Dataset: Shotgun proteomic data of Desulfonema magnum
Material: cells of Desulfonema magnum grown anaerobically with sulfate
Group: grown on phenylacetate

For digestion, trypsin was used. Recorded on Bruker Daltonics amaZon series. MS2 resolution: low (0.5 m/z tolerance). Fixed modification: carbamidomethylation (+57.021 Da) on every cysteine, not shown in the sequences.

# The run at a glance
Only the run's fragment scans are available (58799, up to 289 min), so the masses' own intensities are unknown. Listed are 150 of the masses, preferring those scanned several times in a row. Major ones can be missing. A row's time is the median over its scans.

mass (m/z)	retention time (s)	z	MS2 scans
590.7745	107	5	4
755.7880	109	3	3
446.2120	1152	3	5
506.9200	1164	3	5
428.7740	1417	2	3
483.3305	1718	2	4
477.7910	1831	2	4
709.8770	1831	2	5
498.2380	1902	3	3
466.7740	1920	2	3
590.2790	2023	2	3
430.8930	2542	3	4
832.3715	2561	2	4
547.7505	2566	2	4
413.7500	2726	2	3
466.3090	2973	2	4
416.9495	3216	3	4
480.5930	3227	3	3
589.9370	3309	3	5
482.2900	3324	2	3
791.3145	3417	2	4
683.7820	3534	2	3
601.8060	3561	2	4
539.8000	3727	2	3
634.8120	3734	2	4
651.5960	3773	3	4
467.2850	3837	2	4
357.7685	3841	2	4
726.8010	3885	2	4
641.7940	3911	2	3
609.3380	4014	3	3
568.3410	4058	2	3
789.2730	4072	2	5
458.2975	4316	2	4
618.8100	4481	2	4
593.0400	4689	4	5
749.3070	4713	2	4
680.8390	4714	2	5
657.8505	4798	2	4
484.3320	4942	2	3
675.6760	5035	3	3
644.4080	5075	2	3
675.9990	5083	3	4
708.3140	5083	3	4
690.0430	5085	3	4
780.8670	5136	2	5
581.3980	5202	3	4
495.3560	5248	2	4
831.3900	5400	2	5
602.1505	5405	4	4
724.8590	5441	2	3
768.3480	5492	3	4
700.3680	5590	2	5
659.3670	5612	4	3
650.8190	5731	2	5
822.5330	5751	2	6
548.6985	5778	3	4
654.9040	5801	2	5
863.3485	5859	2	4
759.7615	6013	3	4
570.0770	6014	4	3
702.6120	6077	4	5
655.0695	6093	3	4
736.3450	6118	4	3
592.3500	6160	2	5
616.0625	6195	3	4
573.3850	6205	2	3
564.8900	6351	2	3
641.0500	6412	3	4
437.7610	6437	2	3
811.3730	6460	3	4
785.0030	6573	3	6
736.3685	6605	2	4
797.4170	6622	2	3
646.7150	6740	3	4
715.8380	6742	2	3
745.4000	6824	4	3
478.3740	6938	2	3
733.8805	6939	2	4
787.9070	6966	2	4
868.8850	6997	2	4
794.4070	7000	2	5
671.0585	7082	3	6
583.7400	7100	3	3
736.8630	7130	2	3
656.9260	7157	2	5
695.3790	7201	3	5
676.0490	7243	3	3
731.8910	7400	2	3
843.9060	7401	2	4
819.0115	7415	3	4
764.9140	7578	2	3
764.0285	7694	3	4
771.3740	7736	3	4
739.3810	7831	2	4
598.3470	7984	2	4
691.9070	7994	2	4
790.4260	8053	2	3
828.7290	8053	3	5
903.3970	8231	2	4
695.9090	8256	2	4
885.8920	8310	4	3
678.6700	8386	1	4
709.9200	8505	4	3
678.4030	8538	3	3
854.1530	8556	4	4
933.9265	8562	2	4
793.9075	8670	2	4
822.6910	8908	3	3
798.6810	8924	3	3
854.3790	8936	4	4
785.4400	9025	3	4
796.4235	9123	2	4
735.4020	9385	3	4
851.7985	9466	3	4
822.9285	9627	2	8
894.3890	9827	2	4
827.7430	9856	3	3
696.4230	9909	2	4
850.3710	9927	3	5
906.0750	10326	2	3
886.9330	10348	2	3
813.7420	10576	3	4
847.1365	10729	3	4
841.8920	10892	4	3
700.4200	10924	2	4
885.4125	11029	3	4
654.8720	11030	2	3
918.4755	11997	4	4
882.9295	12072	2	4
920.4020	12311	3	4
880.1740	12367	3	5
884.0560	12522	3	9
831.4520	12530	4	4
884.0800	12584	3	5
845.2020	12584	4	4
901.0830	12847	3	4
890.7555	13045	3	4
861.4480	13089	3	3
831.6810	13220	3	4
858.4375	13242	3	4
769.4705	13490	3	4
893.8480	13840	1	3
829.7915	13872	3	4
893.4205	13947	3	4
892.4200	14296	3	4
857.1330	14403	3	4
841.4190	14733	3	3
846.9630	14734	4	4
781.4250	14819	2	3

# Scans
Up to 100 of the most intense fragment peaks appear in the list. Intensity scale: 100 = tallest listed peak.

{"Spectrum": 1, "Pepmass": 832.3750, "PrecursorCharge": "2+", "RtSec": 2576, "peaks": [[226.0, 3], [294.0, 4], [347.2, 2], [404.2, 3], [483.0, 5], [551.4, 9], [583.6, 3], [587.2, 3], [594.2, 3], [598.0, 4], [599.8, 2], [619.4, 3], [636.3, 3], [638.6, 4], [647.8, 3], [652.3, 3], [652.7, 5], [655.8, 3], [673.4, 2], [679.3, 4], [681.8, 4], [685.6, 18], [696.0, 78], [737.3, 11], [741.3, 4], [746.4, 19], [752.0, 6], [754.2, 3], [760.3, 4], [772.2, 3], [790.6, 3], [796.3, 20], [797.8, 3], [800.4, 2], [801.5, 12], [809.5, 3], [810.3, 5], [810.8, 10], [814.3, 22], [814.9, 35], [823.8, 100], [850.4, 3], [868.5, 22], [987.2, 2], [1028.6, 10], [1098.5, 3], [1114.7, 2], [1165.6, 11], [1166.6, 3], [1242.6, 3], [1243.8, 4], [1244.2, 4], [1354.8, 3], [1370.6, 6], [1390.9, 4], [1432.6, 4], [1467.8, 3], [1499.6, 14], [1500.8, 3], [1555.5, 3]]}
Best hit: ATTPQHCPGYEQFK [secure, 99%]
Peak labels:
m/z 404.2: y3-H2O
m/z 551.4: y4
m/z 619.4: b6-NH3
m/z 636.3: b6
m/z 696.0: y11++
m/z 746.4: y12++
m/z 796.3: b7
m/z 823.8: parent-H2O++
m/z 850.4: y7-H2O
m/z 868.5: y7
m/z 1028.6: y8
m/z 1165.6: y9
m/z 1166.6: y9 13C
m/z 1242.6: b11
m/z 1370.6: b12
m/z 1499.6: b13-H2O

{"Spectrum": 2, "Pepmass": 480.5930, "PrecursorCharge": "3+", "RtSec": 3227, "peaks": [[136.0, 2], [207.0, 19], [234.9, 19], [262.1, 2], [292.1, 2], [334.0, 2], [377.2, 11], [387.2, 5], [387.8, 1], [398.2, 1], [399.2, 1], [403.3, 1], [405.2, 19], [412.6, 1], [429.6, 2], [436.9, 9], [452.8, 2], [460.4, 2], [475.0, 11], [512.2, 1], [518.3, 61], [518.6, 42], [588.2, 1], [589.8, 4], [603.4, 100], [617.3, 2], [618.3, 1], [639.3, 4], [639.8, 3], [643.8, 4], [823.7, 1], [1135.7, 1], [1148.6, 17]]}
Best hit: YAGIYVRPEESR [secure, 99%]
Peak labels:
m/z 207.0: a2
m/z 234.9: b2
m/z 262.1: y2
m/z 292.1: b3
m/z 377.2: a4
m/z 405.2: b4
m/z 436.9: y7++
m/z 475.0: parent-H2O+++
m/z 518.3: y8++
m/z 589.8: b10++
m/z 603.4: y10++
m/z 617.3: y5
m/z 1148.6: y9

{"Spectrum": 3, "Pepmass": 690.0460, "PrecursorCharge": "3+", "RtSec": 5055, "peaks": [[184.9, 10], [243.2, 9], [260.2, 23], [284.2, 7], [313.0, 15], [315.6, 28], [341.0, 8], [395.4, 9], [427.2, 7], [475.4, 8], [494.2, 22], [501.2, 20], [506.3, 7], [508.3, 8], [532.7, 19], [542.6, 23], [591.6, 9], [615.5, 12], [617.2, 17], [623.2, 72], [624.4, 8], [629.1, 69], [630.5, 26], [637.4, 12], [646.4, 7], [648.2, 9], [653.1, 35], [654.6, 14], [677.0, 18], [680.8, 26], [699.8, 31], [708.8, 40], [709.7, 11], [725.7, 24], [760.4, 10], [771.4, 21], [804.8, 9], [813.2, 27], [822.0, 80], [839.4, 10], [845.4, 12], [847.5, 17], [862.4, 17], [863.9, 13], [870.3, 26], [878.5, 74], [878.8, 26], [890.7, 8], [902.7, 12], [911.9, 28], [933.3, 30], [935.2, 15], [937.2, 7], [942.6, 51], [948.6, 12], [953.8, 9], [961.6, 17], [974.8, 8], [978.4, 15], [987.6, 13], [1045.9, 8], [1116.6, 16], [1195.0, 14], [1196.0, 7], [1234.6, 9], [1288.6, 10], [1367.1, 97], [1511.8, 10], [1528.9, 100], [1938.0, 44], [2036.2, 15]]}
Best hit: LAQLNLWNKPMEERPTK [secure, 99%]
Peak labels:
m/z 313.0: b3
m/z 315.6: y5++
m/z 494.2: y8++
m/z 501.2: y4
m/z 615.5: y10++
m/z 629.1: y15+++
m/z 630.5: y5
m/z 708.8: y11++
m/z 813.2: y13-H2O++
m/z 822.0: y13++
m/z 839.4: b7
m/z 862.4: b14++
m/z 878.5: y14++
m/z 890.7: y7
m/z 942.6: y15++
m/z 961.6: b16++
m/z 978.4: y16++
m/z 987.6: y8
m/z 1511.8: y12-NH3
m/z 1528.9: y12
m/z 1938.0: y16-NH3

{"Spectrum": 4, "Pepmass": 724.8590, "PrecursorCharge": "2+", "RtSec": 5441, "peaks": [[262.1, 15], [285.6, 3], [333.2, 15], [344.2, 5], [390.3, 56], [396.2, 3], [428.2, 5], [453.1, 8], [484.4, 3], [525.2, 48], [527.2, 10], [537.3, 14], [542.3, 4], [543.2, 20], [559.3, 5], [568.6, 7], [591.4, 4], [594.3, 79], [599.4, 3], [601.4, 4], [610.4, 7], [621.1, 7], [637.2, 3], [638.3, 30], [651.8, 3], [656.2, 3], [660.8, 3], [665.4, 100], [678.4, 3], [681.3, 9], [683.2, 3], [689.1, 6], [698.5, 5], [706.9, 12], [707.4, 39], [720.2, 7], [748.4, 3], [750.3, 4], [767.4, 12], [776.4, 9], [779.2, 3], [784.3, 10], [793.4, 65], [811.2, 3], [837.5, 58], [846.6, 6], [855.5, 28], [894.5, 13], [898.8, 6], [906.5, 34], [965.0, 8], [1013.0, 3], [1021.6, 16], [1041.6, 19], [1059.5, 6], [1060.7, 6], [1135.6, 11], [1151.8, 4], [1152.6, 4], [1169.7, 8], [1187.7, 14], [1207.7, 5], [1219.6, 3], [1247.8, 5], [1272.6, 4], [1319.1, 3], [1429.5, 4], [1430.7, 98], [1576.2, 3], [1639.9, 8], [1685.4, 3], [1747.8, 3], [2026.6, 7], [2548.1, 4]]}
Best hit: ELANDLQAGFGASR [secure, 99%]
Peak labels:
m/z 262.1: y2
m/z 333.2: y3
m/z 390.3: y4
m/z 428.2: b4
m/z 525.2: b5-H2O
m/z 537.3: y5
m/z 543.2: b5
m/z 559.3: y11-H2O++
m/z 568.6: y11++
m/z 594.3: y6
m/z 638.3: b6-H2O
m/z 656.2: b6
m/z 665.4: y7
m/z 767.4: b7-NH3
m/z 776.4: y8-NH3
m/z 784.3: b7
m/z 793.4: y8
m/z 837.5: b8-H2O
m/z 855.5: b8
m/z 894.5: b9-H2O
m/z 906.5: y9
m/z 1021.6: y10
m/z 1041.6: b10-H2O
m/z 1059.5: b10
m/z 1135.6: y11
m/z 1169.7: b12-H2O
m/z 1187.7: b12

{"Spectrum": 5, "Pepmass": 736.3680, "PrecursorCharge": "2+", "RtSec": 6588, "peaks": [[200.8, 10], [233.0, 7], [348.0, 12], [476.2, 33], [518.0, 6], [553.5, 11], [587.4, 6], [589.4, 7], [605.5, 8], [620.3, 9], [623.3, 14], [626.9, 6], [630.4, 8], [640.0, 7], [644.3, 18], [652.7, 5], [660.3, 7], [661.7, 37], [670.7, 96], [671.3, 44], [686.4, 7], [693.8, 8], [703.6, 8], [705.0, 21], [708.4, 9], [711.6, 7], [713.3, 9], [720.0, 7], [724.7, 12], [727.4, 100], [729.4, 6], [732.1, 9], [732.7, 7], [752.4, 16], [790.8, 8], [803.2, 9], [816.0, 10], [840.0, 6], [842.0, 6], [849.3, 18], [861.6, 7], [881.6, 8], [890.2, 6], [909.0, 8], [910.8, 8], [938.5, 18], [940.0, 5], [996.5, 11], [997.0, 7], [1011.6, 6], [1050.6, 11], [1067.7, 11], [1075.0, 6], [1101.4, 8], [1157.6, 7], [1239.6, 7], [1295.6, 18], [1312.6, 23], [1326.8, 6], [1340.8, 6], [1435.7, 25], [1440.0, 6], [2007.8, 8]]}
Best hit: ALGEYGEEFKDTL [secure, 99%]
Peak labels:
m/z 233.0: y2
m/z 348.0: y3
m/z 476.2: y4
m/z 605.5: y5-H2O
m/z 620.3: b11++
m/z 623.3: y5
m/z 644.3: y11++
m/z 661.7: b12-H2O++
m/z 670.7: b12++
m/z 727.4: parent-H2O++
m/z 752.4: y6
m/z 849.3: b8
m/z 881.6: y7
m/z 938.5: y8
m/z 996.5: b9
m/z 1101.4: y9
m/z 1239.6: b11
m/z 1312.6: a12
m/z 1340.8: b12

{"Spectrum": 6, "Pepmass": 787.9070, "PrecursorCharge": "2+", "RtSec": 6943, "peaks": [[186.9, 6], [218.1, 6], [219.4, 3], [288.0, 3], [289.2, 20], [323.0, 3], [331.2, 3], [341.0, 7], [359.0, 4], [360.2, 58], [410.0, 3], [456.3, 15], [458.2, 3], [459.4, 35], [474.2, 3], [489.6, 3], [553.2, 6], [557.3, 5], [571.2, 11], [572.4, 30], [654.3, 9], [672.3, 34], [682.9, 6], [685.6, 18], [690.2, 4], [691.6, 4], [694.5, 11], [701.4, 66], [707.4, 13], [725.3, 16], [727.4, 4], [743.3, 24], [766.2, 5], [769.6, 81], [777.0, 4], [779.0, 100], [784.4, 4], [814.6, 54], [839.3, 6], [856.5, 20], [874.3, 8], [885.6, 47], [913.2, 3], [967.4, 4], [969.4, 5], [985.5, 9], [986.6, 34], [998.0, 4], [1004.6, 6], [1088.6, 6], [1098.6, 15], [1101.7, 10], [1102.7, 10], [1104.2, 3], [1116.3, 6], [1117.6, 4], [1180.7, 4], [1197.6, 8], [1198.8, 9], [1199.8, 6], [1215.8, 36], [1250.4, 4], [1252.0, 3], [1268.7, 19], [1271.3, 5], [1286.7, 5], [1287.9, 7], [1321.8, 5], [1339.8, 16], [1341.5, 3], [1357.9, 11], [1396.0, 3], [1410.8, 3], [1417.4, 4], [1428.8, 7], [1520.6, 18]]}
Best hit: EGTADDTALELVAAAK [secure, 99%]
Peak labels:
m/z 186.9: b2
m/z 218.1: y2
m/z 288.0: b3
m/z 289.2: y3
m/z 331.2: a4
m/z 359.0: b4
m/z 360.2: y4
m/z 456.3: b5-H2O
m/z 459.4: y5
m/z 474.2: b5
m/z 571.2: b6-H2O
m/z 572.4: y6
m/z 672.3: b7-H2O
m/z 690.2: b7
m/z 701.4: y7
m/z 743.3: b8-H2O
m/z 779.0: parent-H2O++
m/z 814.6: y8
m/z 856.5: b9-H2O
m/z 874.3: b9
m/z 885.6: y9
m/z 985.5: b10-H2O
m/z 986.6: y10
m/z 1088.6: a11
m/z 1098.6: b11-H2O
m/z 1101.7: y11
m/z 1197.6: b12-H2O
m/z 1215.8: b12
m/z 1268.7: b13-H2O
m/z 1286.7: b13
m/z 1339.8: b14-H2O
m/z 1357.9: b14
m/z 1410.8: b15-H2O

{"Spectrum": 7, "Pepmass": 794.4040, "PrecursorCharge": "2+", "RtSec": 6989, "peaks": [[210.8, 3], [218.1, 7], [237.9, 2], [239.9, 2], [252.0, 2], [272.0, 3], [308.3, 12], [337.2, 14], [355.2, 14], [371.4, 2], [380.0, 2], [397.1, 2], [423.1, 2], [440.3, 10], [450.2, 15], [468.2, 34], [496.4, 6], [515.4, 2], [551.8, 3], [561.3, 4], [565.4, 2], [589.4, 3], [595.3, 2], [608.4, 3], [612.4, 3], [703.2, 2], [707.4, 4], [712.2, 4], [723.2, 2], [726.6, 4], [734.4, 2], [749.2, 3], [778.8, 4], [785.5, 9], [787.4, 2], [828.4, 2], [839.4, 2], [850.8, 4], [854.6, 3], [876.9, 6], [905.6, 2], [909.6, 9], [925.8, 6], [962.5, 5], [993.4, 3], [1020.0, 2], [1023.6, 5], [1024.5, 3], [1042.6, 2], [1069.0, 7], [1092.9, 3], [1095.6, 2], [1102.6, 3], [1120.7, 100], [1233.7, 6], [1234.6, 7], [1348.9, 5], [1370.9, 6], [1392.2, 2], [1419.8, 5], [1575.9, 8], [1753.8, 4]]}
Best hit: PAADLPPSLMVYDAK [secure, 99%]
Peak labels:
m/z 218.1: y2
m/z 337.2: b4-H2O
m/z 355.2: b4
m/z 440.3: a5
m/z 450.2: b5-H2O
m/z 468.2: b5
m/z 496.4: y4
m/z 565.4: b6
m/z 595.3: y5
m/z 608.4: y11-H2O++
m/z 726.6: y6
m/z 785.5: parent-H2O++
m/z 839.4: y7
m/z 909.6: y8-NH3
m/z 1023.6: y9
m/z 1024.5: y9 13C
m/z 1102.6: y10-H2O
m/z 1120.7: y10
m/z 1233.7: y11
m/z 1348.9: y12
m/z 1370.9: b13
m/z 1419.8: y13

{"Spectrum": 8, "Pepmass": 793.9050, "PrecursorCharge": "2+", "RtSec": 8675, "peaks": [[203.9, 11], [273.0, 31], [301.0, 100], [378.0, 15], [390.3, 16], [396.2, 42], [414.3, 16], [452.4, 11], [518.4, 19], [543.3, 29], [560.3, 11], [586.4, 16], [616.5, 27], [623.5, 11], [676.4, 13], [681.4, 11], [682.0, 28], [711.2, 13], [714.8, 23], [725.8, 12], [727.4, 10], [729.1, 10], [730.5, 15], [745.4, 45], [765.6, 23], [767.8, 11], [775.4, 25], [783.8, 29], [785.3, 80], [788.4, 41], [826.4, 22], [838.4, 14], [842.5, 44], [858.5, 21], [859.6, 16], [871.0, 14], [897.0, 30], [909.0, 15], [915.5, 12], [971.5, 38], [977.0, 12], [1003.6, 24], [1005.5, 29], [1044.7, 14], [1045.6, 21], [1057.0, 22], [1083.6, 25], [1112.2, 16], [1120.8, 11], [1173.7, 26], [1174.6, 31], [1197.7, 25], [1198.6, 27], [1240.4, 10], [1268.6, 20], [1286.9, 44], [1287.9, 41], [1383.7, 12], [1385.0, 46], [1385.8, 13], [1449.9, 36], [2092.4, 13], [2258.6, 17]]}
Best hit: HYIEWIEIIADGK [secure, 99%]
Peak labels:
m/z 273.0: a2
m/z 301.0: b2
m/z 390.3: y4
m/z 396.2: b3-H2O
m/z 414.3: b3
m/z 543.3: b4
m/z 616.5: y6
m/z 727.4: y7-H2O
m/z 745.4: y7
m/z 785.3: parent-H2O++
m/z 842.5: b6
m/z 858.5: y8
m/z 971.5: b7
m/z 1044.7: y9
m/z 1173.7: y10
m/z 1197.7: b9
m/z 1268.6: b10
m/z 1286.9: y11
m/z 1287.9: y11 13C
m/z 1383.7: b11
m/z 1449.9: y12

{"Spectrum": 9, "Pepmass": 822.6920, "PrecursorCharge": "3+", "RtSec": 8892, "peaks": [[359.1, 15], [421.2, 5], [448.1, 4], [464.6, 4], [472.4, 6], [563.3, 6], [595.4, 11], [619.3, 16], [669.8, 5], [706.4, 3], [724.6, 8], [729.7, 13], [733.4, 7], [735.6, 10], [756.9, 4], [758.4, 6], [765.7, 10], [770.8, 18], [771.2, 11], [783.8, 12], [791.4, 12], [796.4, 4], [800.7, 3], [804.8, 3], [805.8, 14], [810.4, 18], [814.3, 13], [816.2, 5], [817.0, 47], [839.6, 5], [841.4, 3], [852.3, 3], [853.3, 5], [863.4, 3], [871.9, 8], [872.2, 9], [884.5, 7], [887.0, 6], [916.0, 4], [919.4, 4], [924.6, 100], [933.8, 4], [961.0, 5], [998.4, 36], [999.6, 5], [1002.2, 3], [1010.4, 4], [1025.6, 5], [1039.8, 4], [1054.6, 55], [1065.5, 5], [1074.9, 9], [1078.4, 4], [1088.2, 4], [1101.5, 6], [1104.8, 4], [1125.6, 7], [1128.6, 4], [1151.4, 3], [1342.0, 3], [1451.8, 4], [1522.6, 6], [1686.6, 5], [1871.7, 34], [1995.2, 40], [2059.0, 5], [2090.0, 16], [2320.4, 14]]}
Best hit: DGWLFYTDEVDKASDEFETAK [secure, 99%]
Peak labels:
m/z 359.1: b3
m/z 472.4: b4
m/z 563.3: y10++
m/z 595.4: y5
m/z 619.3: b5
m/z 706.4: y6-H2O
m/z 724.6: y6
m/z 735.6: b12++
m/z 765.7: y19+++
m/z 770.8: b13++
m/z 783.8: y14-H2O++ or y14-NH3++
m/z 805.8: b14-H2O++ or b14-NH3++
m/z 814.3: b14++
m/z 817.0: parent-H2O+++
m/z 839.6: y7
m/z 872.2: b15++
m/z 924.6: y16++
m/z 998.4: b8
m/z 999.6: b8 13C
m/z 1054.6: y18++
m/z 1065.5: b18-H2O++
m/z 1074.9: b18++
m/z 1125.6: y10
m/z 1871.7: b16
m/z 1995.2: y17
m/z 2090.0: y18-H2O

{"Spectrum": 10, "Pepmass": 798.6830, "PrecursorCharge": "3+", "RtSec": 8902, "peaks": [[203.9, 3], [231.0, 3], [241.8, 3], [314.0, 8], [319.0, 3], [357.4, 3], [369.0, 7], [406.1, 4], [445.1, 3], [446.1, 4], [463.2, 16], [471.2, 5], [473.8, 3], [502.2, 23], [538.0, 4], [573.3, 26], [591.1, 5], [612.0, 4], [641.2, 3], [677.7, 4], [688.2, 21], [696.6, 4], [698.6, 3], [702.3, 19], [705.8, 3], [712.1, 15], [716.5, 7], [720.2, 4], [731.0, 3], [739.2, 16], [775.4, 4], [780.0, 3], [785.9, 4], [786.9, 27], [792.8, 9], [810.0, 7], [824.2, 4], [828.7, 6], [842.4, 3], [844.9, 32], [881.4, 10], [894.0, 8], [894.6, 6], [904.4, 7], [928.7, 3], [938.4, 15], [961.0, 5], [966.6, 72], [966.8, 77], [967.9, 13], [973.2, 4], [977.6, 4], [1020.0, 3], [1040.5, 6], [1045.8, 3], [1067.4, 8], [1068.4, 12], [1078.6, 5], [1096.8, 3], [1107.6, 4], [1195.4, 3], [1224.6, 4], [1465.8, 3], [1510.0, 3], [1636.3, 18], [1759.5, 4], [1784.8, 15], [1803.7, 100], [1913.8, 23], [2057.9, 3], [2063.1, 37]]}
Best hit: EMAMGADN(deam)GIHLLDDAFEGSDGK [probable, 95%]
Peak labels:
m/z 314.0: b3-H2O
m/z 319.0: y3
m/z 406.1: y4
m/z 463.2: y5 or b4
m/z 502.2: b5-H2O
m/z 573.3: b6-H2O
m/z 591.1: b6
m/z 677.7: b13++
m/z 688.2: b7-H2O
m/z 702.3: y13++
m/z 712.1: y21+++
m/z 739.2: y7
m/z 828.7: b16++
m/z 844.9: y16++
m/z 966.6: y19++ or b18++
m/z 973.2: b10-H2O
m/z 1040.5: y10
m/z 1067.4: y21++
m/z 1784.8: b17-H2O
m/z 1803.7: y17
m/z 1913.8: b18-H2O or y19-H2O
m/z 2057.9: b20-H2O
m/z 2063.1: y20

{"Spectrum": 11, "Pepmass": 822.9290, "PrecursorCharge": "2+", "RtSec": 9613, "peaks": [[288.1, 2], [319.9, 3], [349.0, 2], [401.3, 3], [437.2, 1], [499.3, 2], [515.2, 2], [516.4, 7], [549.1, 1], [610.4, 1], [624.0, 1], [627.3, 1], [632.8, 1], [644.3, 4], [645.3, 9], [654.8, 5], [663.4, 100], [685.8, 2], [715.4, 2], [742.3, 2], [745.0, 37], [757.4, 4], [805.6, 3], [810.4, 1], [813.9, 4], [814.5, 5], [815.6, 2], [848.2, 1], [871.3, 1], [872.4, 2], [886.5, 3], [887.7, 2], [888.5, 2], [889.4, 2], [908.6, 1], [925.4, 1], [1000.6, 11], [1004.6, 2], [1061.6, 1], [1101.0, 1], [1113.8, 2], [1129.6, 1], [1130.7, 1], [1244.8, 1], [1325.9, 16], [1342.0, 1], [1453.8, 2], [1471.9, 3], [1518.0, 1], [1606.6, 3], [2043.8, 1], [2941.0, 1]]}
Best hit: GVYPDLNELQDLIR [secure, 99%]
Peak labels:
m/z 319.9: b3
m/z 401.3: y3
m/z 516.4: y4
m/z 644.3: y5
m/z 645.3: b6
m/z 663.4: y11++
m/z 745.0: y12++
m/z 757.4: y6
m/z 813.9: parent-H2O++
m/z 886.5: y7
m/z 888.5: b8
m/z 1000.6: y8
m/z 1113.8: y9
m/z 1129.6: b10
m/z 1325.9: y11
m/z 1453.8: b13-NH3
m/z 1471.9: y12-NH3

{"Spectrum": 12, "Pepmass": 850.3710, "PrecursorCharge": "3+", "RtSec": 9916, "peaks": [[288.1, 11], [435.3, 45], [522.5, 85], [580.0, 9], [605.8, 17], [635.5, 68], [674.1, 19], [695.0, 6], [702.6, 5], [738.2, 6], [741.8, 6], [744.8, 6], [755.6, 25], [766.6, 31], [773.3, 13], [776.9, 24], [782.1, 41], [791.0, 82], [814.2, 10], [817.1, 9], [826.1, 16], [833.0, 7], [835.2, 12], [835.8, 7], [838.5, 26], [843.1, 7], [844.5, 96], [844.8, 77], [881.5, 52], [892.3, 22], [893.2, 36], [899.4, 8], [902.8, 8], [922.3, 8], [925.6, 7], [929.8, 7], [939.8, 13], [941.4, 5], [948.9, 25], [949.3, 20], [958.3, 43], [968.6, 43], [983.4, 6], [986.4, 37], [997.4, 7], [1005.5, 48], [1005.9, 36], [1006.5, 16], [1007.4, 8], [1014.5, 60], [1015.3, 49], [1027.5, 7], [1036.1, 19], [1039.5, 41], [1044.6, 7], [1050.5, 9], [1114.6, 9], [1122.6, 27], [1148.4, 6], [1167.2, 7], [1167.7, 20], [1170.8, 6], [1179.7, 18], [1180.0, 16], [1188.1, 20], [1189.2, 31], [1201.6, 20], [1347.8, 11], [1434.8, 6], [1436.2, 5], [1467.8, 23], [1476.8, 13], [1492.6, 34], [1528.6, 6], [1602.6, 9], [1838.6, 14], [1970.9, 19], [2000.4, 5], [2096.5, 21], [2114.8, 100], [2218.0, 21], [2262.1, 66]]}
Best hit: TDDFTPHPDSFSYASDMLSFIR [secure, 99%]
Peak labels:
m/z 288.1: y2
m/z 435.3: y3
m/z 522.5: y4
m/z 635.5: y5
m/z 674.1: b12++
m/z 766.6: y6
m/z 814.2: b7
m/z 817.1: y21+++
m/z 826.1: b15-H2O++
m/z 835.2: b15++
m/z 844.5: parent-H2O+++
m/z 881.5: y7
m/z 892.3: b16++
m/z 948.9: b17-H2O++
m/z 958.3: b17++
m/z 968.6: y8
m/z 1005.5: b18-H2O++
m/z 1014.5: b18++
m/z 1036.1: y18++
m/z 1039.5: y9
m/z 1122.6: b20-H2O++
m/z 1167.2: y20++
m/z 1188.1: b21++
m/z 1347.8: b12
m/z 1492.6: b13-H2O
m/z 2114.8: b19
m/z 2218.0: y19
m/z 2262.1: b20

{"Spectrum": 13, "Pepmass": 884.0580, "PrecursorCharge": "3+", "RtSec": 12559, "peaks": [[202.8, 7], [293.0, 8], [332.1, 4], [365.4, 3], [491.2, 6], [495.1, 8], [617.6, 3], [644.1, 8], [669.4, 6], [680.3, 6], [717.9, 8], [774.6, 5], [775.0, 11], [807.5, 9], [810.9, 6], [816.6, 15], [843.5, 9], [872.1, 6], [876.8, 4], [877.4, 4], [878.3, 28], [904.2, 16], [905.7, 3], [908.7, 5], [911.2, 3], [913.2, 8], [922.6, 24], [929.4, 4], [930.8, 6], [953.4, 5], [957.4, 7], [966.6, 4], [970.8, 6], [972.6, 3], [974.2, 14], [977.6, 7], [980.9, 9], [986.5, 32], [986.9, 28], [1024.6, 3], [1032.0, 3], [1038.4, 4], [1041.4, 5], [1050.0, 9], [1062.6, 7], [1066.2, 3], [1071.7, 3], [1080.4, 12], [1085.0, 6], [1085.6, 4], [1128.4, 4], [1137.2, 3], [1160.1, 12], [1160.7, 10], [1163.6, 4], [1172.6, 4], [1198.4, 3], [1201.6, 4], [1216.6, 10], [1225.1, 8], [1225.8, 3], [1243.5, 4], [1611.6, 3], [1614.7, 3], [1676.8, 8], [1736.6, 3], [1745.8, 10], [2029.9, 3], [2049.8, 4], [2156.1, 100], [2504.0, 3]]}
Best hit: SDEYGQYMELFNHMVDSILACK [secure, 99%]
Peak labels:
m/z 332.1: b3
m/z 491.2: y4
m/z 495.1: b4
m/z 644.1: y11++
m/z 680.3: b6
m/z 717.9: y12++
m/z 774.6: y13++
m/z 843.5: b7
m/z 878.3: parent-H2O+++
m/z 904.2: y15++
m/z 905.7: y8
m/z 922.6: b15++
m/z 957.4: b8-NH3
m/z 974.2: b8
m/z 980.9: b16++
m/z 1050.0: y17++
m/z 1071.7: b18-H2O++
m/z 1080.4: b18++
m/z 1137.2: b19++
m/z 1160.1: y19++
m/z 1163.6: b20-H2O++
m/z 1172.6: b20++
m/z 1198.4: b10-H2O
m/z 1216.6: b10
m/z 1243.5: b21-H2O++
m/z 1614.7: b13
m/z 1676.8: y14
m/z 1745.8: b14
m/z 2029.9: b17-NH3
m/z 2156.1: y18
m/z 2504.0: b21

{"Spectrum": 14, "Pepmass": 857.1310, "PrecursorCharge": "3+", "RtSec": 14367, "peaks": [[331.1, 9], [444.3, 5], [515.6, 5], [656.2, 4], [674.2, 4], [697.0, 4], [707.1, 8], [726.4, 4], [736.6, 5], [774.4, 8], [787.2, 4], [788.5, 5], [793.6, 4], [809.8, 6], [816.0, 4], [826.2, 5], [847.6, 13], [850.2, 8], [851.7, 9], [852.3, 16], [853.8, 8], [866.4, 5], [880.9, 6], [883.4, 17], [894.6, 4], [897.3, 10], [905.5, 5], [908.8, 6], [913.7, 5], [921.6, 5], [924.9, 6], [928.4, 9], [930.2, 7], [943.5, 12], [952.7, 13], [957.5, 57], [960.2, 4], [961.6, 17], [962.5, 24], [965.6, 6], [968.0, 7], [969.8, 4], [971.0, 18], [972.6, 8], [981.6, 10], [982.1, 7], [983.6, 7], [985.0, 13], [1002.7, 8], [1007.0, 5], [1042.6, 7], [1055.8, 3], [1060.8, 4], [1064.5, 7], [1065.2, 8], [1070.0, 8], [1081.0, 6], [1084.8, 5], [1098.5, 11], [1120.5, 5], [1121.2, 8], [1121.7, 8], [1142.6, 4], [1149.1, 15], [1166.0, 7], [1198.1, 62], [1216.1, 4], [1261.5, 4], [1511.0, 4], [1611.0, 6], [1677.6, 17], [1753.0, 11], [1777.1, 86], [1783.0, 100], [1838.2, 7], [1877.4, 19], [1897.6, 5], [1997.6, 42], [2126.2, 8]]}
Best hit: EVGEGAIMPTIPAILNAVYDAIGVR [probable, 90%]
Peak labels:
m/z 331.1: y3
m/z 444.3: y4
m/z 656.2: b7
m/z 736.6: y14++
m/z 787.2: b8
m/z 866.4: b9-H2O
m/z 883.4: y17-NH3++ or y17-H2O++
m/z 957.5: y18++
m/z 961.6: b19-H2O++
m/z 971.0: b19++
m/z 1098.5: b11
m/z 1142.6: y22++
m/z 1198.1: b24++
m/z 1677.6: b17
m/z 1777.1: b18
m/z 1783.0: y17
m/z 2126.2: b21

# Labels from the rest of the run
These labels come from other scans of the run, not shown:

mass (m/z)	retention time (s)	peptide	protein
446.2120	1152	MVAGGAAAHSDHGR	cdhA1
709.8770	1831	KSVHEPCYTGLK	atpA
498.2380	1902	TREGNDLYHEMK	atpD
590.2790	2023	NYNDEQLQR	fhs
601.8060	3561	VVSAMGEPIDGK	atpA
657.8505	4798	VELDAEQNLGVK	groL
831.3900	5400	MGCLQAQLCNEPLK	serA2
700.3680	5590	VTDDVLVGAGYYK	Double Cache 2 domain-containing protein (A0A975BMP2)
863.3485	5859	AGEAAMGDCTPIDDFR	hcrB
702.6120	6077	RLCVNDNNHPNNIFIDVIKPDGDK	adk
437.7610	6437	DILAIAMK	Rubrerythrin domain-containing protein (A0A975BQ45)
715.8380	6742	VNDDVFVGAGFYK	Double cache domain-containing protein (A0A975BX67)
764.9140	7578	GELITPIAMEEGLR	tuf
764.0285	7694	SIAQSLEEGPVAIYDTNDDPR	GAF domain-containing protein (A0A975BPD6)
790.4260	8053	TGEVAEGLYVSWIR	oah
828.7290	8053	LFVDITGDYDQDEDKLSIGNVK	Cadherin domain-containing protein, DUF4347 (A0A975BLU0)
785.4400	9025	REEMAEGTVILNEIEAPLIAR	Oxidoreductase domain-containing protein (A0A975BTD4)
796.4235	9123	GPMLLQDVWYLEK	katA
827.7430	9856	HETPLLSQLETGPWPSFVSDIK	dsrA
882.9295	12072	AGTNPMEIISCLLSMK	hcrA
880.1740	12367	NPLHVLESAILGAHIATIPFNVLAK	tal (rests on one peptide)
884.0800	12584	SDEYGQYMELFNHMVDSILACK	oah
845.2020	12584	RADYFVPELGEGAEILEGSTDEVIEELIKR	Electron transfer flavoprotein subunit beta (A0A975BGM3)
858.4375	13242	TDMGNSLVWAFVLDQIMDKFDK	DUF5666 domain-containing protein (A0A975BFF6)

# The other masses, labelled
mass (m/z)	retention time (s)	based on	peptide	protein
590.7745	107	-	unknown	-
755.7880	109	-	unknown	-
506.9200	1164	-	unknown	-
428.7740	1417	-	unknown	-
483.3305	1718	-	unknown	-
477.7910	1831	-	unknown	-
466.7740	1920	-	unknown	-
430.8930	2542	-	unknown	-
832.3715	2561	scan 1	ATTPQHCPGYEQFK	Phosphohydrolase (A0A975BWB5)
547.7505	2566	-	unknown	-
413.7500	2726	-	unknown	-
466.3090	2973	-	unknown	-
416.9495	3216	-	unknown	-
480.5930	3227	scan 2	YAGIYVRPEESR	sat
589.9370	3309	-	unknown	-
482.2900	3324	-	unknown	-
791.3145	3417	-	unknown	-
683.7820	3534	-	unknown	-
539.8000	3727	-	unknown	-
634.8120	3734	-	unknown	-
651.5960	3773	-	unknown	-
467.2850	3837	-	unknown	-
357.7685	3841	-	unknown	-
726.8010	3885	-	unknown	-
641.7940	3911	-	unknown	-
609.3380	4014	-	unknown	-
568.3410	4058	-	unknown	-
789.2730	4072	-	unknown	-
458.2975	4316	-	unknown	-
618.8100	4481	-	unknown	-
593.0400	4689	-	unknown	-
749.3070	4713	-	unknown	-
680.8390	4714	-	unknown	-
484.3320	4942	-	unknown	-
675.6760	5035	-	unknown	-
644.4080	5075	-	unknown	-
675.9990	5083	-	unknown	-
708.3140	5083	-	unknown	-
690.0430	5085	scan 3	LAQLNLWNKPMEERPTK	CGGC domain-containing protein (A0A975GLT2)
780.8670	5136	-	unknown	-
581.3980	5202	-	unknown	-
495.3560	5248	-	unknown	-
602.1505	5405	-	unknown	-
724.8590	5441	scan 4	ELANDLQAGFGASR	BamP
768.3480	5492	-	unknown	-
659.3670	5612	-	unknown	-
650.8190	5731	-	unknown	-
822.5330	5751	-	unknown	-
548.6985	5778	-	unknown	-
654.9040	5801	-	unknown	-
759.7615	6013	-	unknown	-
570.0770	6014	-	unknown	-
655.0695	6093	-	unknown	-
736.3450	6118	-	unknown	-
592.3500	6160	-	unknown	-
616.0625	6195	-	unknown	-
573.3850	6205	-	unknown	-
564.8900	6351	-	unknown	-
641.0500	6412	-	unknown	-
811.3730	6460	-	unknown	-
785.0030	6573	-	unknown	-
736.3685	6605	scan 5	ALGEYGEEFKDTL	atpA
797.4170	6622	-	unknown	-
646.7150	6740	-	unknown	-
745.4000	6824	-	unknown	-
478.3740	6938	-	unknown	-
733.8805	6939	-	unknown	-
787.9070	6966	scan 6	EGTADDTALELVAAAK	Electron transfer flavoprotein (A0A975BGC6)
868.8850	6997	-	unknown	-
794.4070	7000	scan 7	PAADLPPSLMVYDAK	hcrB
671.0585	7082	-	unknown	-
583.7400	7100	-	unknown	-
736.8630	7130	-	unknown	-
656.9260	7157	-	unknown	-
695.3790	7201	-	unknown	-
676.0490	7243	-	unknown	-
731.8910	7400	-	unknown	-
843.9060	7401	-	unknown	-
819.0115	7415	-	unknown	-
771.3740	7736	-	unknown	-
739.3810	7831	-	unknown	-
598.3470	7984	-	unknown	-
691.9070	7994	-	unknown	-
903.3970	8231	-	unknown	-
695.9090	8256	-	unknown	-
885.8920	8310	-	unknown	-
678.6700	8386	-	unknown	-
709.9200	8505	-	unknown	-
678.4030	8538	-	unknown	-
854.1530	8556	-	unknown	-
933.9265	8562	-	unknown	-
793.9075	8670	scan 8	HYIEWIEIIADGK	dfx
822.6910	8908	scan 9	DGWLFYTDEVDKASDEFETAK	AMP-binding enzyme (A0A975BRD5)
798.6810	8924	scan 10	EMAMGADN(deam)GIHLLDDAFEGSDGK	Electron transfer flavoprotein subunit beta (A0A975BGM3)
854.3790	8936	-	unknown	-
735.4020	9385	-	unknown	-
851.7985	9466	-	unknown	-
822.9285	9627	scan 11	GVYPDLNELQDLIR	Indolepyruvate oxidoreductase subunit IorB (A0A975BPZ4)
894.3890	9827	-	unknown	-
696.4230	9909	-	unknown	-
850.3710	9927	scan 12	TDDFTPHPDSFSYASDMLSFIR	metF
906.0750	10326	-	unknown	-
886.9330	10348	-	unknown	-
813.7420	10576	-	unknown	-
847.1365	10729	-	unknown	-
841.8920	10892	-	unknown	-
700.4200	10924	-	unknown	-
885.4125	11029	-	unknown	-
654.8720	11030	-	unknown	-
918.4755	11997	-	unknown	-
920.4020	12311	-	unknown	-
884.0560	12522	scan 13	SDEYGQYMELFNHMVDSILACK	oah
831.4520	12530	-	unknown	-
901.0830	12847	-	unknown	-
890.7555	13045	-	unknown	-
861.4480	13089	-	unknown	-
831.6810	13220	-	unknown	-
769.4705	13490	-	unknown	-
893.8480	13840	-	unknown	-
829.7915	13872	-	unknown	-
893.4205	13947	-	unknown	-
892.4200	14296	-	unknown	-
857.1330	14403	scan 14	EVGEGAIMPTIPAILNAVYDAIGVR	hcrA
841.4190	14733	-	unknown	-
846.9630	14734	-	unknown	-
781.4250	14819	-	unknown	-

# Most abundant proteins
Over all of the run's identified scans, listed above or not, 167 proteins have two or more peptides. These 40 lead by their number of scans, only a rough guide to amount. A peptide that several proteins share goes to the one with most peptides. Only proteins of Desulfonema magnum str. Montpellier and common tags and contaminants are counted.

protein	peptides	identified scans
Adenylate kinase (adk, A0A975BKU8)	10	128
Chaperonin GroEL (groL, A0A975BVW0)	21	55
ATP synthase subunit alpha (atpA, A0A975BXY0)	18	49
Adenylylsulfate reductase, subunit alpha (aprA, A0A975BU68)	13	47
sulfate adenylyltransferase (sat, A0A975BU56)	13	46
Sulfite reductase, dissimilatory-type, subunit alpha (dsrA, A0A975GRQ8)	14	39
Bifunctional protein FolD (folD, A0A975GM66)	11	35
ATP synthase subunit beta (atpD, A0A975BXK7)	12	33
Elongation factor Tu (tuf, A0A975BGK9)	11	33
Double cache domain-containing protein (dnm_090360, A0A975BX67)	4	31
Adenylylsulfate reductase, subunit beta (aprB, A0A975BTT8)	8	30
Cadherin domain-containing protein, DUF4347 (dnm_038860, A0A975BLU0)	16	29
Oxidoreductase domain-containing protein (dnm_073740, A0A975BTD4)	13	29
6-oxocyclohex-1-ene-1-carbonyl-CoA hydratase (oah, A0A975BRH0)	7	27
Sulfite reductase, dissimilatory-type, subunit beta (dsrB, A0A975GSN7)	12	26
Carbon monoxide dehydrogenase (cdhA1, A0A975BHE3)	12	24
4-hydroxybenzoyl-CoA reductase, alpha subunit (hcrA, A0A975BW57)	10	20
Bacterial repeat domain-containing protein (dnm_093440, A0A975BXQ6)	9	20
Pterin-binding domain-containing protein (dnm_013350, A0A975BHW6)	6	19
Formylmethanofuran dehydrogenase subunit E domain-containing protein (dnm_057640, A0A975BQA2)	9	17
enoyl-CoA hydratase (dnm_055620, A0A975BPW0)	8	16
Electron transfer flavoprotein (dnm_006980, A0A975BGC6)	8	16
Rubrerythrin (rbr2, A0A975BWH1)	6	15
Pyruvate carboxylase subunit B, PycB-like (dnm_059070, A0A975GQF6)	10	14
Formate-tetrahydrofolate ligase (fhs, A0A975BTN9)	7	14
4-hydroxybenzoyl-CoA reductase, beta subunit (hcrB, A0A975BX01)	7	14
Rubrerythrin domain-containing protein (dnm_056420, A0A975BQ45)	6	14
Desulfoferrodoxin (dfx, A0A975BW55)	6	14
DUF5666 domain-containing protein (dnm_004990, A0A975BFF6)	7	13
Indolepyruvate oxidoreductase subunit IorB (dnm_055670, A0A975BPZ4)	3	13
Quinone interacting membrane bound oxidoreductase, subunit B (qmoB, A0A975BTP3)	9	12
Glutamate synthase (NADPH), homotetrameric (dnm_073720, A0A975BU42)	8	12
DUF4242 (dnm_073450, A0A975BTC4)	5	12
Phosphohydrolase (dnm_085580, A0A975BWB5)	3	12
propanoyl-CoA C-acyltransferase (dnm_055560, A0A975BR19)	8	11
CO-methylating acetyl-CoA synthase (cdhC, A0A975BGZ4)	7	11
Catalase (katA, A0A975BKI2)	7	11
Succinate--CoA ligase [ADP-forming] subunit alpha (sucD2, A0A975GRA7)	7	11
Beta-ketoacyl-ACP reductase (dnm_055550, A0A975BQT5)	7	11
Phasin domain-containing protein (dnm_047690, A0A975GPD3)	6	11